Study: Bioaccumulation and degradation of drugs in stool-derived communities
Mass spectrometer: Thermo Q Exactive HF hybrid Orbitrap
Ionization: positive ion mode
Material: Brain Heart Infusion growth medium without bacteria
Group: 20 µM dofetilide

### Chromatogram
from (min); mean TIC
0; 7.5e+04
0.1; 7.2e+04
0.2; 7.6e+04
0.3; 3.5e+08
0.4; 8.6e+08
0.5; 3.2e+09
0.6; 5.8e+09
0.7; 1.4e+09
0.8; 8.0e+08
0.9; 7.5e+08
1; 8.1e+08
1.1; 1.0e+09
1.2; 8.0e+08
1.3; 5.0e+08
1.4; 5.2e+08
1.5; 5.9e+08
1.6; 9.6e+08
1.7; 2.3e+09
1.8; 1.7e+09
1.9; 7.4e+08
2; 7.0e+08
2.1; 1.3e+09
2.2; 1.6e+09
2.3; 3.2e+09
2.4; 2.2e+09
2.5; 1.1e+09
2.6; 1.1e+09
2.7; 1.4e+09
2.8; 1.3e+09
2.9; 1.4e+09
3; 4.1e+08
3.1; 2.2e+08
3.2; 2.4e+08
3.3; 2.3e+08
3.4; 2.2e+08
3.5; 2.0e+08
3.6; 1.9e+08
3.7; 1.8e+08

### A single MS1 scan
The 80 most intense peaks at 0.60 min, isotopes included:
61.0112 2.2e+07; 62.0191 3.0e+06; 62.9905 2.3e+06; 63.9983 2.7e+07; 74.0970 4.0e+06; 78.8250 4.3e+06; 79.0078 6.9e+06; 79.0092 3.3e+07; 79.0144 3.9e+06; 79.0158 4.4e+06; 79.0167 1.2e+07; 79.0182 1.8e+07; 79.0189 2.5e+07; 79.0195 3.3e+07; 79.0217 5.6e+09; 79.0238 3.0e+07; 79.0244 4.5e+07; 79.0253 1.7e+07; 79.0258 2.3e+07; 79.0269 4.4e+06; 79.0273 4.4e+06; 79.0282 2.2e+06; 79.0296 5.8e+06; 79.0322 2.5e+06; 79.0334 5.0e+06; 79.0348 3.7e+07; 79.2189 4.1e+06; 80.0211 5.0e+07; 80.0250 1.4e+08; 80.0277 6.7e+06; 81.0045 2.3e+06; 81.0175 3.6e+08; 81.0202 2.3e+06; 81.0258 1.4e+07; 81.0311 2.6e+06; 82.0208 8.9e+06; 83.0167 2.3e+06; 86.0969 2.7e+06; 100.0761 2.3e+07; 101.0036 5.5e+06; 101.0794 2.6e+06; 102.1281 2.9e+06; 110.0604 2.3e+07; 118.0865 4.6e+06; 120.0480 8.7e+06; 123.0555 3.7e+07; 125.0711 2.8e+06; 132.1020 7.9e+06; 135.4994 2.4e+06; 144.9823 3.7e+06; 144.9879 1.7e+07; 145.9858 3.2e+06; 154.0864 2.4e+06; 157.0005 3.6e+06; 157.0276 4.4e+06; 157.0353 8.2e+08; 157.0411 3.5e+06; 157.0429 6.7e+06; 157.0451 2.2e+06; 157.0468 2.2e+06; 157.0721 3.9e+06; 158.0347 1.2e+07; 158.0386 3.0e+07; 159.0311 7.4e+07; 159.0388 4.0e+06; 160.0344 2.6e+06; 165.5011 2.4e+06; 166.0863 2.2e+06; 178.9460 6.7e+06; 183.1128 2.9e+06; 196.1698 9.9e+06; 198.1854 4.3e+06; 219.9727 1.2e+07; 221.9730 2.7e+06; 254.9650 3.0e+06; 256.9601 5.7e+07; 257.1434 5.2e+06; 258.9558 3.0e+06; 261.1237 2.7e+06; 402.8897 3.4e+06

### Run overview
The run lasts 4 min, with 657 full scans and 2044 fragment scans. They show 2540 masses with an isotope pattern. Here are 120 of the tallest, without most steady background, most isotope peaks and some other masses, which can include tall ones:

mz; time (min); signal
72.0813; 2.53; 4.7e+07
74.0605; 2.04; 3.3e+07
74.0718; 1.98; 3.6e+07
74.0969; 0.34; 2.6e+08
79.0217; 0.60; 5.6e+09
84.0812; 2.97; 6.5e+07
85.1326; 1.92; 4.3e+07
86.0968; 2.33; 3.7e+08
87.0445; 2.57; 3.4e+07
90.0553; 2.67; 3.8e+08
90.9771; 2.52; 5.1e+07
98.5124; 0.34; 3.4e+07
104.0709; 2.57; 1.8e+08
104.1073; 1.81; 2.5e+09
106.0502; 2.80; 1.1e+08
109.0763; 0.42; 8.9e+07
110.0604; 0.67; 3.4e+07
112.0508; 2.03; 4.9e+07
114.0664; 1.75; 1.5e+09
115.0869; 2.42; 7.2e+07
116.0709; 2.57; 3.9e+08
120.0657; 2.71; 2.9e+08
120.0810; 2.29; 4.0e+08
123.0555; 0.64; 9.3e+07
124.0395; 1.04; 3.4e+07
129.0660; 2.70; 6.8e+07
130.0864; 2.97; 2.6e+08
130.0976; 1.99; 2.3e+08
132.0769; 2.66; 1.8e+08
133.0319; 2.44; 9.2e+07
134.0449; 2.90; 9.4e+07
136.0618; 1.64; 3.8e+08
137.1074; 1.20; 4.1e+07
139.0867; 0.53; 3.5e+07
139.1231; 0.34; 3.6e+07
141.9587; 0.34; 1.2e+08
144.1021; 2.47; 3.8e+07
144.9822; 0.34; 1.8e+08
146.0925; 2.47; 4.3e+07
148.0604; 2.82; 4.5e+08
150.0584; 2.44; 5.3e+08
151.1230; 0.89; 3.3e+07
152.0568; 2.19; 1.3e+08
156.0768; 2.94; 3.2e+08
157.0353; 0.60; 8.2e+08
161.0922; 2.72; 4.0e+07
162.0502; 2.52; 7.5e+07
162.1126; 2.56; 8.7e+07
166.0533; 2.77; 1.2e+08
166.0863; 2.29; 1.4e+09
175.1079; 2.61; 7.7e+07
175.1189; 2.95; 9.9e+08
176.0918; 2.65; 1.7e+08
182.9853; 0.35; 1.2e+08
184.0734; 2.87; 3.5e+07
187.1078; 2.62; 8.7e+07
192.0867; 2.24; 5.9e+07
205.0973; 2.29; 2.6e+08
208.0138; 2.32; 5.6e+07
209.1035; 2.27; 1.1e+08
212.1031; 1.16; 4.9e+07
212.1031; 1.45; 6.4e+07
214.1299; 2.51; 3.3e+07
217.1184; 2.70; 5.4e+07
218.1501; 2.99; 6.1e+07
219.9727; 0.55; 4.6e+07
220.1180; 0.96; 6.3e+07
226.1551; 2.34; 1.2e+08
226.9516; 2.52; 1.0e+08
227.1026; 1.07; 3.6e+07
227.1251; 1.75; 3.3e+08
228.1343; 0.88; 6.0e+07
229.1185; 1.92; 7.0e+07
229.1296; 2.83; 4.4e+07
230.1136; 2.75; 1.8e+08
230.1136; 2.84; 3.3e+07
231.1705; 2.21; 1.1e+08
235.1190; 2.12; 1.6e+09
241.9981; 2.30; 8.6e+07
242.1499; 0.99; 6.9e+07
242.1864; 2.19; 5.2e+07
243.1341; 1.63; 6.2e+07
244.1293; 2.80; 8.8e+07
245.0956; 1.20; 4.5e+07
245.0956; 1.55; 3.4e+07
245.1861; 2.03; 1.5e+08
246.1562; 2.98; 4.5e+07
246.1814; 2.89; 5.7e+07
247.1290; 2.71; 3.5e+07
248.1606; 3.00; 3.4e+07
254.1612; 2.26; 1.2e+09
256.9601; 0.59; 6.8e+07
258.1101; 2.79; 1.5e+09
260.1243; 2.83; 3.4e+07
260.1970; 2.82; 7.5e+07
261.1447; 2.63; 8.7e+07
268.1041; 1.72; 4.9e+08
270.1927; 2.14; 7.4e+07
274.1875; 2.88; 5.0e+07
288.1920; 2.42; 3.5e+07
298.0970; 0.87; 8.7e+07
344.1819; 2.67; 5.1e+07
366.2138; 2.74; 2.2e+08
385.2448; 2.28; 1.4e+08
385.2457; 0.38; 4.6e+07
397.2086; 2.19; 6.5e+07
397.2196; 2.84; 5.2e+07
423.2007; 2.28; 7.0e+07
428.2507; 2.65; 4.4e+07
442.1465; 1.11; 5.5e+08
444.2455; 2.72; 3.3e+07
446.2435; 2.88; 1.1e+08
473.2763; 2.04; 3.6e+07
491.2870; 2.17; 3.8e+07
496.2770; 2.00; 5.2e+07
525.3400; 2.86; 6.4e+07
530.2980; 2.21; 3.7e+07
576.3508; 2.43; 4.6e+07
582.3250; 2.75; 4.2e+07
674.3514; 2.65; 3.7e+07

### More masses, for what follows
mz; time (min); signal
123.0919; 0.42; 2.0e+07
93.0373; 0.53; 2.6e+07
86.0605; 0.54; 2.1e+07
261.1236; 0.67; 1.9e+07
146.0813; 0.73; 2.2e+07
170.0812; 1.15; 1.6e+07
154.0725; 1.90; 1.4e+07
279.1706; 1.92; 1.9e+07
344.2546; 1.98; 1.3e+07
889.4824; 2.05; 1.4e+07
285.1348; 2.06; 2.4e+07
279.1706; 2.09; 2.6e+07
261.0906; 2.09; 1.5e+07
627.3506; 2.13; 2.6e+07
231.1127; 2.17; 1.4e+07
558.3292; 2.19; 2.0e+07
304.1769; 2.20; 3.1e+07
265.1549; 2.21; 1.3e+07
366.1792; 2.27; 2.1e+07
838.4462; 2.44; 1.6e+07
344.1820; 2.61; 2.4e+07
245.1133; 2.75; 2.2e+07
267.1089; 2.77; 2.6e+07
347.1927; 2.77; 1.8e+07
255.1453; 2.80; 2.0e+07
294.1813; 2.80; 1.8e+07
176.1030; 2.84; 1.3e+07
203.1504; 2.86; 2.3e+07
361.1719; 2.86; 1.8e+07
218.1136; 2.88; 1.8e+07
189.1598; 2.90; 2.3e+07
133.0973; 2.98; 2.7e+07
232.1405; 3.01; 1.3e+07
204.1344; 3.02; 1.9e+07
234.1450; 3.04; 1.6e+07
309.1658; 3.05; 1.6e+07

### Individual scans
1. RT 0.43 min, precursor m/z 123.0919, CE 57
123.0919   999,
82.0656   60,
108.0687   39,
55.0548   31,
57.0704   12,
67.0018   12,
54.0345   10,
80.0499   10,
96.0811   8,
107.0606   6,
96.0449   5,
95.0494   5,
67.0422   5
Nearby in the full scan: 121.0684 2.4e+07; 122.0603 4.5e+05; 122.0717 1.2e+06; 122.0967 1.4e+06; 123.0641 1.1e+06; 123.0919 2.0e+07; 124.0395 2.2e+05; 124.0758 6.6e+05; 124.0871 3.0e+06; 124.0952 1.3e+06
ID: Tentative: 2,3,5-Trimethylpyrazine (C7H10N2, [M+H]+), Cc1cnc(C)c(C)n1, or a close isomer.
Fragment ions: 54.0345 C3H4N+ loss of C4H7N; 55.0548 C4H7+ loss of C3H4N2; 80.0499 C5H6N+ loss of C2H5N; 82.0656 C5H8N+ loss of C2H3N; 96.0811 C6H10N+ loss of HCN; 108.0687 C6H8N2+•; 123.0919 precursor

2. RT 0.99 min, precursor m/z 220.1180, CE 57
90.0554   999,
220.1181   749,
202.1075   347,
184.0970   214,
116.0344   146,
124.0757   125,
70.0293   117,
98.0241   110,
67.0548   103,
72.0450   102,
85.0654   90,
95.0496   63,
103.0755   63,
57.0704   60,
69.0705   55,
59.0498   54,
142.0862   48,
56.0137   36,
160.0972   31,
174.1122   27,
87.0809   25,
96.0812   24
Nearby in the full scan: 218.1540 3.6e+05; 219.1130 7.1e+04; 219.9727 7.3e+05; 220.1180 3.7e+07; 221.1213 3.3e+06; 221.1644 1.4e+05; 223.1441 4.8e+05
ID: Putatively pantothenic acid (C9H17NO5, [M+H]+): O=C(O)CCNC(=O)C(O)C(C)(C)CO.
Fragment ions: 57.0704 C4H9+ loss of C5H9NO5; 59.0498 C3H7O+ loss of C6H11NO4; 67.0548 C5H7+ loss of C4H11NO5; 69.0705 C5H9+ loss of C4H9NO5; 70.0293 C3H4NO+ loss of C6H14O4; 72.0450 C3H6NO+ loss of C6H12O4; 85.0654 C5H9O+ loss of C4H9NO4; 87.0809 C5H11O+ loss of C4H7NO4; 90.0554 C3H8NO2+ loss of C6H10O3; 95.0496 C6H7O+; 96.0812 C6H10N+ loss of C3H8O5; 98.0241 C4H4NO2+; 103.0755 C5H11O2+ (*C(O)C(C)(C)CO); 116.0344 C4H6NO3+ (*C(=O)NCCC(=O)O); 124.0757 C7H10NO+; 142.0862 C7H12NO2+ loss of C2H6O3; 160.0972 C7H14NO3+ (*CNC(=O)C(O)C(C)(C)CO); 174.1122 C8H16NO3+ loss of CH2O2; 184.0970 C9H14NO3+ loss of 2 H2O; 202.1075 C9H16NO4+ loss of H2O; 220.1181 precursor

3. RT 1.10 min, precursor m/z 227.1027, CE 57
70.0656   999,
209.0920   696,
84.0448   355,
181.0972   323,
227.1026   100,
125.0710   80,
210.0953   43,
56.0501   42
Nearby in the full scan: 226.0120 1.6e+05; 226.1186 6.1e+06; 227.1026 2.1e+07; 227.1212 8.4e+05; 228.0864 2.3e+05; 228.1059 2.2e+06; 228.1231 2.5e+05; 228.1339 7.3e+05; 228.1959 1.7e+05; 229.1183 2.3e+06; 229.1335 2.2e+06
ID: [M+H]+ of C10H14N2O4; a weak lead is Cyclo(Pro-Glu), O=C(O)CCC1NC(=O)C2CCCN2C1=O or something close to it. (p = 0.63).
Fragment ions: 56.0501 C3H6N+ loss of C7H9NO4; 70.0656 C4H8N+ loss of C6H7NO4; 84.0448 C4H6NO+ loss of C6H9NO3; 125.0710 C6H9N2O+ loss of C4H6O3; 181.0972 C9H13N2O2+ loss of CH2O2; 209.0920 C10H13N2O3+ loss of H2O; 227.1026 precursor

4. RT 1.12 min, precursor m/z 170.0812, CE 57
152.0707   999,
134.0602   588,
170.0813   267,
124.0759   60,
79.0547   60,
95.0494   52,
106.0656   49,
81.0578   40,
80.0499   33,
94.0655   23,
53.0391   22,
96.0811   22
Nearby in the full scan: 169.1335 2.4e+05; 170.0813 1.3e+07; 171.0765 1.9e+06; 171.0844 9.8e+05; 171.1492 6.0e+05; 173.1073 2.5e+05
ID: C8H11NO3, seen as [M+H]+. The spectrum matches pyridoxine, Cc1ncc(CO)c(CO)c1O (MSI level 2).
Fragment ions: 79.0547 C6H7+ loss of C2H5NO3; 80.0499 C5H6N+ loss of C3H6O3; 94.0655 C6H8N+ loss of C2H4O3; 95.0494 C6H7O+ loss of C2H5NO2; 96.0811 C6H10N+ loss of C2H2O3; 106.0656 C7H8N+ loss of CH2O2 + H2O; 124.0759 C7H10NO+ loss of CH2O2; 134.0602 C8H8NO+ loss of 2 H2O; 152.0707 C8H10NO2+ loss of H2O; 170.0813 precursor

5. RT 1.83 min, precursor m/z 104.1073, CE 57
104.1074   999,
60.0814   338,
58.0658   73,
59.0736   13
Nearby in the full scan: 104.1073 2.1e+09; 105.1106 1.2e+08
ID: Best structure, with high confidence: Choline, C[N+](C)(C)CCO (C5H14NO, [M]+). (p = 0.93).
Fragment ions: 58.0658 C3H8N+ dimethyliminium; 60.0814 C3H10N+ protonated trimethylamine; 104.1074 precursor
Ranked candidates for C5H14NO [M]+: Choline, C[N+](C)(C)CCO 93%; something else 7%

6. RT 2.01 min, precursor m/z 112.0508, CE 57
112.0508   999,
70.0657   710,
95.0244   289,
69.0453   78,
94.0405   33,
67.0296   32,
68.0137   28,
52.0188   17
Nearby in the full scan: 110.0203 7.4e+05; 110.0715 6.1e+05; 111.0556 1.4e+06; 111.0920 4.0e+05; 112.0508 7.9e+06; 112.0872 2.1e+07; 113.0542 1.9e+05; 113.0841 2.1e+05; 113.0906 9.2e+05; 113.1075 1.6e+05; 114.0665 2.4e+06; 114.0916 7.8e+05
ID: Likely Cytosine, N=c1ccnc(O)[nH]1 (C4H5N3O, [M+H]+). The spectrum may be mixed.

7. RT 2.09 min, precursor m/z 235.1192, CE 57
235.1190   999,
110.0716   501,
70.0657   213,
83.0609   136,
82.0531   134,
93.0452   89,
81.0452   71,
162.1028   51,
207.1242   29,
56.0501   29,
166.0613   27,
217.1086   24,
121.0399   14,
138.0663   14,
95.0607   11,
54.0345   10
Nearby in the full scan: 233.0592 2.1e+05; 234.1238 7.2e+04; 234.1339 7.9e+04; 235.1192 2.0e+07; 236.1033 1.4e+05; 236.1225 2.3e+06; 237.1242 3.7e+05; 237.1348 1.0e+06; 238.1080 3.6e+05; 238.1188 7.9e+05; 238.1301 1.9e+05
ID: [M+H]+ of Cyclo(his-pro) (C11H14N4O2); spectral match. O=C1NC(Cc2cnc[nH]2)C(=O)N2CCCC12.
Fragment ions: 54.0345 C3H4N+ loss of C8H11N3O2; 56.0501 C3H6N+ loss of C8H9N3O2; 70.0657 C4H8N+ pyrrolinium (proline/pyrrolidine immonium); 81.0452 C4H5N2+ (*Cc1cnc[nH]1); 83.0609 C4H7N2+ (*Cc1cnc[nH]1); 93.0452 C5H5N2+ loss of C6H10N2O2; 95.0607 C5H7N2+ loss of C6H8N2O2; 110.0716 C5H8N3+ histidine immonium; 121.0399 C6H5N2O+ loss of C5H10N2O; 138.0663 C6H8N3O+ loss of C5H7NO; 162.1028 C9H12N3+ loss of C2H3NO2; 166.0613 C7H8N3O2+ loss of C4H7N; 207.1242 C10H15N4O+ loss of CO; 217.1086 C11H13N4O+ loss of H2O; 235.1190 precursor

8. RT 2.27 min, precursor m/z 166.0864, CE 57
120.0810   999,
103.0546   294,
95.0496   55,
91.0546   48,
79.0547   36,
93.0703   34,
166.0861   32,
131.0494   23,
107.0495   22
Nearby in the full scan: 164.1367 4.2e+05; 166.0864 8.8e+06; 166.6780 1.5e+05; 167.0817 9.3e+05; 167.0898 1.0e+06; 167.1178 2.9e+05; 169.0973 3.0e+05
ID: Putatively Phenylalanine (C9H11NO2, [M+H]+): C(c1ccccc1)C(N)C(=O)O.
Fragment ions: 79.0547 C6H7+ (*c1ccccc1); 91.0546 C7H7+ benzyl/tropylium; 93.0703 C7H9+ (*Cc1ccccc1); 95.0496 C6H7O+ loss of C3H5NO; 103.0546 C8H7+ loss of CH5NO2; 107.0495 C7H7O+ loss of C2H5NO; 120.0810 C8H10N+ phenylalanine immonium; 166.0861 precursor

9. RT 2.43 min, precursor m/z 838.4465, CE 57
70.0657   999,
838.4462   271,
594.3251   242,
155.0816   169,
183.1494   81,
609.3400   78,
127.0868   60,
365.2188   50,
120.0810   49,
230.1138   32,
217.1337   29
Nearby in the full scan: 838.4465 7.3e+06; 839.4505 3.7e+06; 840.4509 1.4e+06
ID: [M+H]+ of C41H59N9O10; a weak lead is CCC(C)C(NC(=O)C1CCCN1C(=O)CNC(=O)C1CCCN1C(=O)C(Cc1ccccc1)NC(=O)C1CCCN1)C(=O)N1CCCC1C(=O)NC(CC(N)=O)C(=O)O or something close to it. (p = 0.50).
Fragment ions: 70.0657 C4H8N+; 120.0810 C8H10N+; 127.0868 C6H11N2O+; 155.0816 C7H11N2O2+; 183.1494 C10H19N2O+; 594.3251 C27H44N7O8+; 838.4462 precursor
Ranked candidates for C41H59N9O10 [M+H]+: CCC(C)C(NC(=O)C1CCCN1C(=O)CNC(=O)C1CCCN1C(=O)C(Cc1ccccc1)NC(=O)C1CCCN1)C(=O)N1CCCC1C(=O)NC(CC(N)=O)C(=O)O 42%; CC(C)CC(NC(=O)C1CCCN1C(=O)CNC(=O)C1CCCN1C(=O)C(Cc1ccccc1)NC(=O)C1CCCN1)C(=O)N1CCCC1C(=O)NC(CC(N)=O)C(=O)O (in silico) 3%; something else 55%

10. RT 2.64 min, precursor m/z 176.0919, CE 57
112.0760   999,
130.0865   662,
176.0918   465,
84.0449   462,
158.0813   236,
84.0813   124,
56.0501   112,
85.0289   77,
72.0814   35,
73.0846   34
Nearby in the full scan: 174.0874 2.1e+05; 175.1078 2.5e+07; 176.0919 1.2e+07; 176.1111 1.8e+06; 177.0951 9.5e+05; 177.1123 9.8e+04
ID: C7H13NO4, [M+H]+, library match (level 2). SMILES CCNC(CCC(=O)O)C(=O)O.
Fragment ions: 84.0449 C4H6NO+ loss of C3H8O3; 84.0813 C5H10N+ loss of C2H4O4; 85.0289 C4H5O2+ loss of C3H9NO2; 112.0760 C6H10NO+ loss of CH2O2 + H2O; 130.0865 C6H12NO2+ loss of CH2O2; 158.0813 C7H12NO3+ loss of H2O; 176.0918 precursor

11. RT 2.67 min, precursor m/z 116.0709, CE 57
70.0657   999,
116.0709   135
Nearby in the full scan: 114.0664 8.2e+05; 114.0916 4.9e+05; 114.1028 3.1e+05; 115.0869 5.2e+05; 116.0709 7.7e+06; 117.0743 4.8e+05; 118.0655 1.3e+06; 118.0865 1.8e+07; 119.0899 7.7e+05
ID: Likely Proline, O=C(O)C1CCCN1 (C5H9NO2, [M+H]+). A better scan would help confirm this. (p = 0.84).
Fragment ions: 70.0657 C4H8N+ pyrrolinium (proline/pyrrolidine immonium); 116.0709 precursor
Ranked candidates for C5H9NO2 [M+H]+: Proline, O=C(O)C1CCCN1 84%; something else 16%

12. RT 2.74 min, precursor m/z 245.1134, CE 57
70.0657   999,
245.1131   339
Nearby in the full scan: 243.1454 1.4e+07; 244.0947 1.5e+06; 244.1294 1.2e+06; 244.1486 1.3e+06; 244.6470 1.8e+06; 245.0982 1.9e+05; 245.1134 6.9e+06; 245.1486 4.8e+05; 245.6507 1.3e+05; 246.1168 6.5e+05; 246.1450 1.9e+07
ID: [M+H]+ of C10H16N2O5; probably Prolylglutamic acid, O=C(O)CCC(NC(=O)C1CCCN1)C(=O)O or a near isomer. (p = 0.75).
Fragment ions: 70.0657 C4H8N+ loss of C6H9NO5; 245.1131 precursor

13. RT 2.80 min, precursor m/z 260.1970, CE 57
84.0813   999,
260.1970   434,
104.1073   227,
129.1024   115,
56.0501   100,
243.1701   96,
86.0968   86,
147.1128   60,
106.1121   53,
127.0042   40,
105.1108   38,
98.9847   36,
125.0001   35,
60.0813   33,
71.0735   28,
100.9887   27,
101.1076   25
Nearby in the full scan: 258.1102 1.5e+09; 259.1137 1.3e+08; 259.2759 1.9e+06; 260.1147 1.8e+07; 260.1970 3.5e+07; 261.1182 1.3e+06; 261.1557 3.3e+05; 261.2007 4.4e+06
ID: Level 3: C12H25N3O3 | [M+H]+ | H-Lys-Leu-OH or isomer | CC(C)CC(NC(=O)C(N)CCCCN)C(=O)O.
Fragment ions: 56.0501 C3H6N+; 84.0813 C5H10N+ loss of C7H16N2O3; 86.0968 C5H12N+ loss of C7H14N2O3; 101.1076 C5H13N2+ loss of C7H13NO3; 129.1024 C6H13N2O+ loss of C6H13NO2; 147.1128 C6H15N2O2+ loss of C6H11NO; 243.1701 C12H23N2O3+ loss of NH3; 260.1970 precursor

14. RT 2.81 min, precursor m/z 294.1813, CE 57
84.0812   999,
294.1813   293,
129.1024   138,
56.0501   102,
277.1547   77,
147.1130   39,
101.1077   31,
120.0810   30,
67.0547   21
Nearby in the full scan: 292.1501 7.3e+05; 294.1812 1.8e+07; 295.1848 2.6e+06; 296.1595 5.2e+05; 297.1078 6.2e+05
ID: [M+H]+ of C15H23N3O3; a weak lead is Lysylphenylalanine, NCCCCC(N)C(=O)NC(Cc1ccccc1)C(=O)O or something close to it. (p = 0.59).
Fragment ions: 56.0501 C3H6N+; 84.0812 C5H10N+; 129.1024 C6H13N2O+ loss of C9H11NO2; 277.1547 C15H21N2O3+ loss of NH3; 294.1813 precursor

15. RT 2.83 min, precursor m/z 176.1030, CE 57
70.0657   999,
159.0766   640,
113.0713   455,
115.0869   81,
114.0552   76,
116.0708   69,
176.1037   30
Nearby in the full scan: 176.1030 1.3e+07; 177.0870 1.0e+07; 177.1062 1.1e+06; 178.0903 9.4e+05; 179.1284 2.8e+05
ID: Putatively Citrulline (C6H13N3O3, [M+H]+): NC(=O)NCCCC(N)C(=O)O.
Fragment ions: 70.0657 C4H8N+ loss of C2H6N2O3; 113.0713 C5H9N2O+ loss of CH5NO2; 114.0552 C5H8NO2+ loss of CH6N2O; 115.0869 C5H11N2O+ loss of CH3NO2; 116.0708 C5H10NO2+ (*CCCC(N)C(=O)O); 159.0766 C6H11N2O3+ loss of NH3; 176.1037 precursor

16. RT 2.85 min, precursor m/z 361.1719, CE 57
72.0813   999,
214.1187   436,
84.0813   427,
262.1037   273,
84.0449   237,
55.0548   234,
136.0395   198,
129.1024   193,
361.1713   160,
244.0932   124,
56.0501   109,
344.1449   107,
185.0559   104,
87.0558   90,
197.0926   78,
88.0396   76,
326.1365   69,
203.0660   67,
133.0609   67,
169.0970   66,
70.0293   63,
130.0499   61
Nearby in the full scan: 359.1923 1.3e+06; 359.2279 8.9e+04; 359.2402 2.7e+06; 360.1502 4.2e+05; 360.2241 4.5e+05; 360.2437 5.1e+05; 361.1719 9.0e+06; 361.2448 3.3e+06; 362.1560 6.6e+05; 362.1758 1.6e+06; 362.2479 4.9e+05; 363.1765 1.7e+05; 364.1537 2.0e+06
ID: [M+H]+ of C14H24N4O7; a weak lead is Val-Asn-Glu, CC(C)C(N)C(=O)NC(CC(N)=O)C(=O)NC(CCC(=O)O)C(=O)O or something close to it. (p = 0.59).
Fragment ions: 55.0548 C4H7+; 56.0501 C3H6N+; 70.0293 C3H4NO+; 72.0813 C4H10N+; 84.0449 C4H6NO+; 84.0813 C5H10N+; 87.0558 C3H7N2O+; 88.0396 C3H6NO2+; 129.1024 C6H13N2O+; 130.0499 C5H8NO3+; 133.0609 C4H9N2O3+; 136.0395 C7H6NO2+; 169.0970 C8H13N2O2+ loss of C6H12N2O5; 185.0559 C7H9N2O4+ loss of C7H16N2O3; 197.0926 C9H13N2O3+ loss of C5H12N2O4; 203.0660 C7H11N2O5+ loss of C7H14N2O2; 214.1187 C9H16N3O3+ loss of C5H9NO4; 244.0932 C9H14N3O5+ loss of C5H11NO2; 262.1037 C9H16N3O6+ loss of C5H9NO; 326.1365 C14H20N3O6+ loss of H2O + NH3; 361.1713 precursor

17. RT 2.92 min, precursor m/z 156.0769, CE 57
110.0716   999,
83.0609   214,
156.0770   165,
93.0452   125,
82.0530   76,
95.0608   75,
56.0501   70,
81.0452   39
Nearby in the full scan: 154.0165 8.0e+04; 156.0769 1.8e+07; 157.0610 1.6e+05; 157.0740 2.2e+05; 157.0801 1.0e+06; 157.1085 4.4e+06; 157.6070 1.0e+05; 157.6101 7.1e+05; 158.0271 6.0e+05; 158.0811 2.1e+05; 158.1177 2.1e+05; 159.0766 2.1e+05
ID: Putatively histidine (C6H9N3O2, [M+H]+): NC(Cc1cnc[nH]1)C(=O)O.
Fragment ions: 56.0501 C3H6N+ loss of C3H4N2O2; 81.0452 C4H5N2+ (*Cc1cnc[nH]1); 83.0609 C4H7N2+ (*Cc1cnc[nH]1); 93.0452 C5H5N2+ loss of CH5NO2; 95.0608 C5H7N2+ loss of CH3NO2; 110.0716 C5H8N3+ histidine immonium; 156.0770 precursor

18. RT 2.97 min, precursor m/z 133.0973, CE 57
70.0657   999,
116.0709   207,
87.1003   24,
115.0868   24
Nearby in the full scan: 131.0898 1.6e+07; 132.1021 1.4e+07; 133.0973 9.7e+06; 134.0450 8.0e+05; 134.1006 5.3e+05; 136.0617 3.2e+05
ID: Likely Ornithine, NCCCC(N)C(=O)O (C5H12N2O2, [M+H]+). (p = 0.83).
Fragment ions: 70.0657 C4H8N+ loss of CH5NO2; 116.0709 C5H10NO2+ loss of NH3
Ranked candidates for C5H12N2O2 [M+H]+: Ornithine, NCCCC(N)C(=O)O 83%; something else 17%

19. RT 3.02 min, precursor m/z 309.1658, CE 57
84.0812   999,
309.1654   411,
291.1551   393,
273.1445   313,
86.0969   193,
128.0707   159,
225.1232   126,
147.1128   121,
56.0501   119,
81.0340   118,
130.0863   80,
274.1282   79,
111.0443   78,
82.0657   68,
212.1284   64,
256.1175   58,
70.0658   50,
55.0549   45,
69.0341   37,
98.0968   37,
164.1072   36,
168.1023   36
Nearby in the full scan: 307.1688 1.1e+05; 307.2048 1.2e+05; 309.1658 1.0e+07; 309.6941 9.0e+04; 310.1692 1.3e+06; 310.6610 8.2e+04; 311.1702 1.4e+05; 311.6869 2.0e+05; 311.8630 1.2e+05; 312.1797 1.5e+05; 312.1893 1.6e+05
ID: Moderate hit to fructosyl-lysine, NC(CCCCNCC(=O)C(O)C(O)C(O)CO)C(=O)O; C12H24N2O7 as [M+H]+. The formula is firmer than the structure.
Fragment ions: 55.0549 C4H7+; 56.0501 C3H6N+; 69.0341 C4H5O+; 70.0658 C4H8N+; 81.0340 C5H5O+; 82.0657 C5H8N+; 84.0812 C5H10N+; 98.0968 C6H12N+; 111.0443 C6H7O2+; 128.0707 C6H10NO2+ loss of C6H15NO5; 130.0863 C6H12NO2+ loss of C6H13NO5; 147.1128 C6H15N2O2+ loss of C6H10O5; 164.1072 C10H14NO+; 212.1284 C11H18NO3+; 225.1232 C11H17N2O3+; 273.1445 C12H21N2O5+ loss of 2 H2O; 291.1551 C12H23N2O6+ loss of H2O; 309.1654 precursor

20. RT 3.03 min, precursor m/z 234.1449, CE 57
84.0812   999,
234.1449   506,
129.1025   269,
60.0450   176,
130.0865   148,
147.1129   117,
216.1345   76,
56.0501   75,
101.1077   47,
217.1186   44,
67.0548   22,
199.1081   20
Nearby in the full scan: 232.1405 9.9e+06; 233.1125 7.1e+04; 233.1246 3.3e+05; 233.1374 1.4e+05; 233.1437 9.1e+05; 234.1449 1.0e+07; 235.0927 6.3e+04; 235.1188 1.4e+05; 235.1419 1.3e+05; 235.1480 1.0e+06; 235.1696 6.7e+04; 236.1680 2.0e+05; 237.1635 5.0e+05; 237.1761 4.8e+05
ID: [M+H]+ of C9H19N3O4; probably Seryl-lysine, NCCCCC(NC(=O)C(N)CO)C(=O)O or a near isomer. (p = 0.78).
Fragment ions: 56.0501 C3H6N+ loss of C6H14N2O4; 60.0450 C2H6NO+ loss of C7H14N2O3; 84.0812 C5H10N+ loss of C4H10N2O4; 101.1077 C5H13N2+ loss of C4H7NO4; 129.1025 C6H13N2O+ loss of C3H7NO3; 130.0865 C6H12NO2+ loss of C3H8N2O2; 147.1129 C6H15N2O2+ loss of C3H5NO2; 216.1345 C9H18N3O3+ loss of H2O; 217.1186 C9H17N2O4+ loss of NH3; 234.1449 precursor

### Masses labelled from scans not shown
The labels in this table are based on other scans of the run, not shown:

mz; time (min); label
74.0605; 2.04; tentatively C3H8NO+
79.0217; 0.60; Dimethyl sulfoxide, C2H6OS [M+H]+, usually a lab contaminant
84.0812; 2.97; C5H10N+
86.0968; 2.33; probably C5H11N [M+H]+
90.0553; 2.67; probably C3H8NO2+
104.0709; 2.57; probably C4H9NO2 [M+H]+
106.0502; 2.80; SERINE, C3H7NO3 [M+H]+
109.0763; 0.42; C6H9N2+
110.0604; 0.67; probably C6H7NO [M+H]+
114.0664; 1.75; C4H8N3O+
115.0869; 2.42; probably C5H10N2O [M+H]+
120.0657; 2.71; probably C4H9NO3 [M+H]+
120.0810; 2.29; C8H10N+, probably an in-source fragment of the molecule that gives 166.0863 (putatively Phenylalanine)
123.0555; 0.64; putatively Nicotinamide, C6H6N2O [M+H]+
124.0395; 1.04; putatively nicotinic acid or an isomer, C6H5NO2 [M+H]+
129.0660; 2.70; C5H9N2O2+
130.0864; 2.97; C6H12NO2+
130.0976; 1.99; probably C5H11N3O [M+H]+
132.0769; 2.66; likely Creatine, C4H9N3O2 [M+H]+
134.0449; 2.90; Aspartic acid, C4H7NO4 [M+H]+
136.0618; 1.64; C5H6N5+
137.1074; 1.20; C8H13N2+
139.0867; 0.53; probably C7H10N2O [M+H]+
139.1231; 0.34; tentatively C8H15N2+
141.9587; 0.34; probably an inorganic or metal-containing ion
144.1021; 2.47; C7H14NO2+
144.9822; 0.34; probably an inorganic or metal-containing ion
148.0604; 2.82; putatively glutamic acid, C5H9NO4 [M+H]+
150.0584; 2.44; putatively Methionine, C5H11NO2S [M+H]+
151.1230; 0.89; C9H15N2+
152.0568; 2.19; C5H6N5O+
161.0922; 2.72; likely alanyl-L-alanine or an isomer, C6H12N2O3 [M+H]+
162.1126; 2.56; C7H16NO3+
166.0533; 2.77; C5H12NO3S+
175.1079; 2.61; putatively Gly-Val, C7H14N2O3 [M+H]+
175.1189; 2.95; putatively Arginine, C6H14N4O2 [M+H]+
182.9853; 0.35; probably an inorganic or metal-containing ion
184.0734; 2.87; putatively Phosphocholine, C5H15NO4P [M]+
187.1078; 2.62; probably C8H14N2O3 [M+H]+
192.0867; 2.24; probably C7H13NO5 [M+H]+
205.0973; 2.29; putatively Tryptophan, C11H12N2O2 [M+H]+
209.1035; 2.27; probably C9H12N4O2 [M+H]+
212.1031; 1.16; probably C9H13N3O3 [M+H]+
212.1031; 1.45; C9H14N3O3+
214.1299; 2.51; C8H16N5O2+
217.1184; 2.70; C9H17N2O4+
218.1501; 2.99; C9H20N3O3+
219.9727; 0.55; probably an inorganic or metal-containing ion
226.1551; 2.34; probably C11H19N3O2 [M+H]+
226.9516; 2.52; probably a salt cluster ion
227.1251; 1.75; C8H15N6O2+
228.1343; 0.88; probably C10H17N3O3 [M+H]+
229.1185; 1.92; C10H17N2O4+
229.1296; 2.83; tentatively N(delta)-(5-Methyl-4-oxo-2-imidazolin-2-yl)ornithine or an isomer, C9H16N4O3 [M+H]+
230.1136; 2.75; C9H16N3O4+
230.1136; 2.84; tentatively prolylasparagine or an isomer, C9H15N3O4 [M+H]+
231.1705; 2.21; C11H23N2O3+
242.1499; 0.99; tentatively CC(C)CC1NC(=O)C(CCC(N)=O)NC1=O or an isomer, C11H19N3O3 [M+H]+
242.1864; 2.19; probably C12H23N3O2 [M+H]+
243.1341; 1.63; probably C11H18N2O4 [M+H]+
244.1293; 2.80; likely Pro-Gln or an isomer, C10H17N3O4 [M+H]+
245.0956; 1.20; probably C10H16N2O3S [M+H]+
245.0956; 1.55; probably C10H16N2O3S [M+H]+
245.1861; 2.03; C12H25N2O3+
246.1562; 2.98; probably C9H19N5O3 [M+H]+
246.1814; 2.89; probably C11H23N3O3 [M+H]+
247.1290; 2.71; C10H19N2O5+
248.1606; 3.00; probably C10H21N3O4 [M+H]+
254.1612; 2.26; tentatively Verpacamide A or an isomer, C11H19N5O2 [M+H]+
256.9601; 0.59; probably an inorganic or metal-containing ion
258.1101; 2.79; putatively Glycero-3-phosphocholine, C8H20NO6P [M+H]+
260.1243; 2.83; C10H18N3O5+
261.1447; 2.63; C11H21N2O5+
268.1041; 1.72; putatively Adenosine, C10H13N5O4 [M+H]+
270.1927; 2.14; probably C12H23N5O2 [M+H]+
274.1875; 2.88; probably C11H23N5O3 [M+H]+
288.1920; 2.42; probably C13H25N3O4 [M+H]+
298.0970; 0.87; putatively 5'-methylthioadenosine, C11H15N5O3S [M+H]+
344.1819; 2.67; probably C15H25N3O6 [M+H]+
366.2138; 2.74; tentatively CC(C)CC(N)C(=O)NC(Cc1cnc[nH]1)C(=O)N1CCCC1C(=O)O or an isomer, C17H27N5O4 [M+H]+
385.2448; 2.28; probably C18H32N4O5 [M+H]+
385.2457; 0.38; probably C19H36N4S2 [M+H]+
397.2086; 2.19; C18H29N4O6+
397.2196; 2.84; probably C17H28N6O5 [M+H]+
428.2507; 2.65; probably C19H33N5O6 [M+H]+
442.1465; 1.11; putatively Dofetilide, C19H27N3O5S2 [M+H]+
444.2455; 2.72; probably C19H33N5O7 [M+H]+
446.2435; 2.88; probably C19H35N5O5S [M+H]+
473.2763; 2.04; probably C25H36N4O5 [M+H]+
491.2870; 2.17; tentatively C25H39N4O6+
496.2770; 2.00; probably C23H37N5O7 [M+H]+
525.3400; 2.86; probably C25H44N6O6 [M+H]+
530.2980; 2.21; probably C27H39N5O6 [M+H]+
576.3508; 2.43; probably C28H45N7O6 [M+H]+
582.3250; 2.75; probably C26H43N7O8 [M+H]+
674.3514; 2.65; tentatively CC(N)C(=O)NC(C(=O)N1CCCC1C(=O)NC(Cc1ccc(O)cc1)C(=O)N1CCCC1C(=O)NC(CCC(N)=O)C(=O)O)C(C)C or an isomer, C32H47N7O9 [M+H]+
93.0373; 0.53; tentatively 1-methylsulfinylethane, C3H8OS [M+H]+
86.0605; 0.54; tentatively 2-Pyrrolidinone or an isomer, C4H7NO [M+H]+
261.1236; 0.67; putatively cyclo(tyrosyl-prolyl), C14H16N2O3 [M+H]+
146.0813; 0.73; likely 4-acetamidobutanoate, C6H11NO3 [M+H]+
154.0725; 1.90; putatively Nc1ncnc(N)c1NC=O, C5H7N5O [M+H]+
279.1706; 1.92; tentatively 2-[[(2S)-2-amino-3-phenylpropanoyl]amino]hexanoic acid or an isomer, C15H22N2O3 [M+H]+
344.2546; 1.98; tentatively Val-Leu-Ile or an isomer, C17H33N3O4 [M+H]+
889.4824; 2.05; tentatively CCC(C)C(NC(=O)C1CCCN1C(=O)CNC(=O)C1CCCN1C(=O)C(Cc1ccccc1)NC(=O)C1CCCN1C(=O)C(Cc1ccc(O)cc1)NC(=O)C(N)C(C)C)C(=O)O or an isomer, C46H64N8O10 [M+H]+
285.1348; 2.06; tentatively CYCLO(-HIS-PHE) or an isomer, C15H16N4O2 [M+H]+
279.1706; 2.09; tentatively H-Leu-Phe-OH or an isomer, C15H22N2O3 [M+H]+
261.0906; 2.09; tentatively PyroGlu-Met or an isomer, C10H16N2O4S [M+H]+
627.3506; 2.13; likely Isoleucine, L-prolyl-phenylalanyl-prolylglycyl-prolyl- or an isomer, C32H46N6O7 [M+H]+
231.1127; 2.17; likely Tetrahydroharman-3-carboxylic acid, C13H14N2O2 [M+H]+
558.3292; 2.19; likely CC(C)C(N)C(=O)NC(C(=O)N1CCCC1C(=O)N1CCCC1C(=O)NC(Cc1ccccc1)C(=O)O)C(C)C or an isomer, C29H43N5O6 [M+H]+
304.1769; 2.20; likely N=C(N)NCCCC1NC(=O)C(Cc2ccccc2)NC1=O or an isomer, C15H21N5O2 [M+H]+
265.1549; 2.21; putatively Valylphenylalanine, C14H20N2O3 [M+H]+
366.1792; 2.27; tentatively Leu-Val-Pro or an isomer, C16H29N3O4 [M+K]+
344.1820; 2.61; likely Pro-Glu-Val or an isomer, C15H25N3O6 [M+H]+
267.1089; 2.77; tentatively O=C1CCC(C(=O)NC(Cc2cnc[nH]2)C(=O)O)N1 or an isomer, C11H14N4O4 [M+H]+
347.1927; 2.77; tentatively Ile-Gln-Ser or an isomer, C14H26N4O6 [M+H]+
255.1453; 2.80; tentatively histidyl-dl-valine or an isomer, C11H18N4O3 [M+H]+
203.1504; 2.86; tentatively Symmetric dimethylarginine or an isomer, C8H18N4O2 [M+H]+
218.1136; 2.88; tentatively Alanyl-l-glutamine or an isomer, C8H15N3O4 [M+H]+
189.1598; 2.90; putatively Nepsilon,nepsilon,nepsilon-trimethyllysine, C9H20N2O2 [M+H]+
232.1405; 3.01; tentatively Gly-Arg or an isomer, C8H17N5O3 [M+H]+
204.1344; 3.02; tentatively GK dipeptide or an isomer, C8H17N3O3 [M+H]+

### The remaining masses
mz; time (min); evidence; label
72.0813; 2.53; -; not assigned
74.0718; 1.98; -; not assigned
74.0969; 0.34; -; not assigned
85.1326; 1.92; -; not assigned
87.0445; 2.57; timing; probably [M+H-NH3]+ of the molecule that gives 104.0709 (C4H9NO2)
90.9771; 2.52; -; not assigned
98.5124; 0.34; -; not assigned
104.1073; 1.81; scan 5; Choline, C5H14NO [M]+
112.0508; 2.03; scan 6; likely Cytosine, C4H5N3O [M+H]+ (the spectrum may be mixed)
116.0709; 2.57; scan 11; likely Proline, C5H9NO2 [M+H]+
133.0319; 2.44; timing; probably [M+H-NH3]+ of the molecule that gives 150.0584 (putatively Methionine)
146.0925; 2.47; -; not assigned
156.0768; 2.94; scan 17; putatively histidine, C6H9N3O2 [M+H]+
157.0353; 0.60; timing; probably [2M+H]+ of the molecule that gives 79.0217 (Dimethyl sulfoxide), usually a lab contaminant
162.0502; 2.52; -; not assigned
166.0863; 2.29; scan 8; putatively Phenylalanine, C9H11NO2 [M+H]+
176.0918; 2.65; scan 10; putatively CCNC(CCC(=O)O)C(=O)O, C7H13NO4 [M+H]+
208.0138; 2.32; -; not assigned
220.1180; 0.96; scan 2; putatively pantothenic acid, C9H17NO5 [M+H]+
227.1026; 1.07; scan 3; tentatively Cyclo(Pro-Glu) or an isomer, C10H14N2O4 [M+H]+
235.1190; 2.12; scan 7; putatively Cyclo(his-pro), C11H14N4O2 [M+H]+
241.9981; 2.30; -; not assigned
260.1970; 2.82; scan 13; tentatively H-Lys-Leu-OH or an isomer, C12H25N3O3 [M+H]+
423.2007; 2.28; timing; probably [M+K]+ of the molecule that gives 385.2448 (C18H32N4O5)
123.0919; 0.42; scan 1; tentatively 2,3,5-Trimethylpyrazine or an isomer, C7H10N2 [M+H]+
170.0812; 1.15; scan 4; putatively pyridoxine, C8H11NO3 [M+H]+
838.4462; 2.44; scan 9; tentatively CCC(C)C(NC(=O)C1CCCN1C(=O)CNC(=O)C1CCCN1C(=O)C(Cc1ccccc1)NC(=O)C1CCCN1)C(=O)N1CCCC1C(=O)NC(CC(N)=O)C(=O)O or an isomer, C41H59N9O10 [M+H]+
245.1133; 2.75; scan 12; likely Prolylglutamic acid or an isomer, C10H16N2O5 [M+H]+
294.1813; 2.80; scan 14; tentatively Lysylphenylalanine or an isomer, C15H23N3O3 [M+H]+
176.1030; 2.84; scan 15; putatively Citrulline, C6H13N3O3 [M+H]+
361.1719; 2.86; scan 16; tentatively Val-Asn-Glu or an isomer, C14H24N4O7 [M+H]+
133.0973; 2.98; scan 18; likely Ornithine, C5H12N2O2 [M+H]+
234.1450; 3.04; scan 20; likely Seryl-lysine or an isomer, C9H19N3O4 [M+H]+
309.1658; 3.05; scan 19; tentatively fructosyl-lysine or an isomer, C12H24N2O7 [M+H]+

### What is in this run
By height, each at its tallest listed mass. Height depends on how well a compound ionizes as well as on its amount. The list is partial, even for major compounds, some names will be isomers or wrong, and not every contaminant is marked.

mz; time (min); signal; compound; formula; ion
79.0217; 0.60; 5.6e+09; Dimethyl sulfoxide, usually a lab contaminant; C2H6OS; [M+H]+
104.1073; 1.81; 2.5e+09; Choline; C5H14NO; [M]+
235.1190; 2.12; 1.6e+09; putatively Cyclo(his-pro); C11H14N4O2; [M+H]+
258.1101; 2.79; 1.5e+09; putatively Glycero-3-phosphocholine; C8H20NO6P; [M+H]+
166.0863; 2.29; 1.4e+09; putatively Phenylalanine; C9H11NO2; [M+H]+
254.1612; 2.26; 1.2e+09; tentatively Verpacamide A or an isomer; C11H19N5O2; [M+H]+
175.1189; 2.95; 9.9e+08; putatively Arginine; C6H14N4O2; [M+H]+
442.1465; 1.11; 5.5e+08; putatively Dofetilide; C19H27N3O5S2; [M+H]+
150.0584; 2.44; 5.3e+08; putatively Methionine; C5H11NO2S; [M+H]+
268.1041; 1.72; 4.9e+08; putatively Adenosine; C10H13N5O4; [M+H]+
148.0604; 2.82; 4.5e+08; putatively glutamic acid; C5H9NO4; [M+H]+
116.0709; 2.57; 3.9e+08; likely Proline; C5H9NO2; [M+H]+
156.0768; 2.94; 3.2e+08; putatively histidine; C6H9N3O2; [M+H]+
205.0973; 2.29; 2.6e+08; putatively Tryptophan; C11H12N2O2; [M+H]+
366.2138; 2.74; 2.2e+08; tentatively CC(C)CC(N)C(=O)NC(Cc1cnc[nH]1)C(=O)N1CCCC1C(=O)O or an isomer; C17H27N5O4; [M+H]+
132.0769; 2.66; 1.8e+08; likely Creatine; C4H9N3O2; [M+H]+
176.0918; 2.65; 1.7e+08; putatively CCNC(CCC(=O)O)C(=O)O; C7H13NO4; [M+H]+
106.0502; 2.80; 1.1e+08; SERINE; C3H7NO3; [M+H]+
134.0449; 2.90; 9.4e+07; Aspartic acid; C4H7NO4; [M+H]+
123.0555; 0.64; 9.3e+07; putatively Nicotinamide; C6H6N2O; [M+H]+
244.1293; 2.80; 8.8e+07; likely Pro-Gln or an isomer; C10H17N3O4; [M+H]+
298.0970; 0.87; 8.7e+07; putatively 5'-methylthioadenosine; C11H15N5O3S; [M+H]+
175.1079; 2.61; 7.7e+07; putatively Gly-Val; C7H14N2O3; [M+H]+
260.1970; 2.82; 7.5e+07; tentatively H-Lys-Leu-OH or an isomer; C12H25N3O3; [M+H]+
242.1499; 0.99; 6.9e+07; tentatively CC(C)CC1NC(=O)C(CCC(N)=O)NC1=O or an isomer; C11H19N3O3; [M+H]+
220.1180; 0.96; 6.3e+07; putatively pantothenic acid; C9H17NO5; [M+H]+
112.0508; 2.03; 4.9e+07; likely Cytosine (the spectrum may be mixed); C4H5N3O; [M+H]+
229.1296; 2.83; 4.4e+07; tentatively N(delta)-(5-Methyl-4-oxo-2-imidazolin-2-yl)ornithine or an isomer; C9H16N4O3; [M+H]+
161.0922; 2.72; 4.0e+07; likely alanyl-L-alanine or an isomer; C6H12N2O3; [M+H]+
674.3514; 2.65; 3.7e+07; tentatively CC(N)C(=O)NC(C(=O)N1CCCC1C(=O)NC(Cc1ccc(O)cc1)C(=O)N1CCCC1C(=O)NC(CCC(N)=O)C(=O)O)C(C)C or an isomer; C32H47N7O9; [M+H]+
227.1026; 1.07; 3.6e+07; tentatively Cyclo(Pro-Glu) or an isomer; C10H14N2O4; [M+H]+
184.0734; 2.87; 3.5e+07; putatively Phosphocholine; C5H15NO4P; [M]+
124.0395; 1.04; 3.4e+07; putatively nicotinic acid or an isomer; C6H5NO2; [M+H]+
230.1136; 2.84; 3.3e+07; tentatively prolylasparagine or an isomer; C9H15N3O4; [M+H]+
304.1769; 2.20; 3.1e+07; likely N=C(N)NCCCC1NC(=O)C(Cc2ccccc2)NC1=O or an isomer; C15H21N5O2; [M+H]+
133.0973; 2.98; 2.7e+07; likely Ornithine; C5H12N2O2; [M+H]+
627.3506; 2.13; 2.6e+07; likely Isoleucine, L-prolyl-phenylalanyl-prolylglycyl-prolyl- or an isomer; C32H46N6O7; [M+H]+
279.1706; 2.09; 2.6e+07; tentatively H-Leu-Phe-OH or an isomer; C15H22N2O3; [M+H]+
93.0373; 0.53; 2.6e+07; tentatively 1-methylsulfinylethane; C3H8OS; [M+H]+
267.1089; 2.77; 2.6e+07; tentatively O=C1CCC(C(=O)NC(Cc2cnc[nH]2)C(=O)O)N1 or an isomer; C11H14N4O4; [M+H]+
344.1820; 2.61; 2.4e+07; likely Pro-Glu-Val or an isomer; C15H25N3O6; [M+H]+
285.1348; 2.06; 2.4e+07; tentatively CYCLO(-HIS-PHE) or an isomer; C15H16N4O2; [M+H]+
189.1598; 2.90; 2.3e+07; putatively Nepsilon,nepsilon,nepsilon-trimethyllysine; C9H20N2O2; [M+H]+
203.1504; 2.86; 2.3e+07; tentatively Symmetric dimethylarginine or an isomer; C8H18N4O2; [M+H]+
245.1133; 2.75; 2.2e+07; likely Prolylglutamic acid or an isomer; C10H16N2O5; [M+H]+
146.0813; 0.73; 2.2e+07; likely 4-acetamidobutanoate; C6H11NO3; [M+H]+
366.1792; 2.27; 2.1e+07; tentatively Leu-Val-Pro or an isomer; C16H29N3O4; [M+K]+
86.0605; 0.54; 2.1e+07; tentatively 2-Pyrrolidinone or an isomer; C4H7NO; [M+H]+
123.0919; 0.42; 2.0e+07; tentatively 2,3,5-Trimethylpyrazine or an isomer; C7H10N2; [M+H]+
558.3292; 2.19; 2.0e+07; likely CC(C)C(N)C(=O)NC(C(=O)N1CCCC1C(=O)N1CCCC1C(=O)NC(Cc1ccccc1)C(=O)O)C(C)C or an isomer; C29H43N5O6; [M+H]+
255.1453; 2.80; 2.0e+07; tentatively histidyl-dl-valine or an isomer; C11H18N4O3; [M+H]+
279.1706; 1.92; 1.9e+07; tentatively 2-[[(2S)-2-amino-3-phenylpropanoyl]amino]hexanoic acid or an isomer; C15H22N2O3; [M+H]+
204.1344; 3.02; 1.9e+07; tentatively GK dipeptide or an isomer; C8H17N3O3; [M+H]+
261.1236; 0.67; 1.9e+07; putatively cyclo(tyrosyl-prolyl); C14H16N2O3; [M+H]+
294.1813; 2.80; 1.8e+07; tentatively Lysylphenylalanine or an isomer; C15H23N3O3; [M+H]+
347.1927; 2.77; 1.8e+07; tentatively Ile-Gln-Ser or an isomer; C14H26N4O6; [M+H]+
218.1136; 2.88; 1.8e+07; tentatively Alanyl-l-glutamine or an isomer; C8H15N3O4; [M+H]+
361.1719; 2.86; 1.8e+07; tentatively Val-Asn-Glu or an isomer; C14H24N4O7; [M+H]+
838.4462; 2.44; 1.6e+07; tentatively CCC(C)C(NC(=O)C1CCCN1C(=O)CNC(=O)C1CCCN1C(=O)C(Cc1ccccc1)NC(=O)C1CCCN1)C(=O)N1CCCC1C(=O)NC(CC(N)=O)C(=O)O or an isomer; C41H59N9O10; [M+H]+
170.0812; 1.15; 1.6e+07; putatively pyridoxine; C8H11NO3; [M+H]+
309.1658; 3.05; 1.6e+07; tentatively fructosyl-lysine or an isomer; C12H24N2O7; [M+H]+
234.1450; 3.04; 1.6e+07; likely Seryl-lysine or an isomer; C9H19N3O4; [M+H]+
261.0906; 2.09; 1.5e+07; tentatively PyroGlu-Met or an isomer; C10H16N2O4S; [M+H]+
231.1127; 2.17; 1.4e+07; likely Tetrahydroharman-3-carboxylic acid; C13H14N2O2; [M+H]+
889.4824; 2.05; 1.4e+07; tentatively CCC(C)C(NC(=O)C1CCCN1C(=O)CNC(=O)C1CCCN1C(=O)C(Cc1ccccc1)NC(=O)C1CCCN1C(=O)C(Cc1ccc(O)cc1)NC(=O)C(N)C(C)C)C(=O)O or an isomer; C46H64N8O10; [M+H]+
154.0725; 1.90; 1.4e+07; putatively Nc1ncnc(N)c1NC=O; C5H7N5O; [M+H]+
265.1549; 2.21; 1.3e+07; putatively Valylphenylalanine; C14H20N2O3; [M+H]+
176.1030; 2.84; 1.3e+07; putatively Citrulline; C6H13N3O3; [M+H]+
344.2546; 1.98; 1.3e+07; tentatively Val-Leu-Ile or an isomer; C17H33N3O4; [M+H]+
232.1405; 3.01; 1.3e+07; tentatively Gly-Arg or an isomer; C8H17N5O3; [M+H]+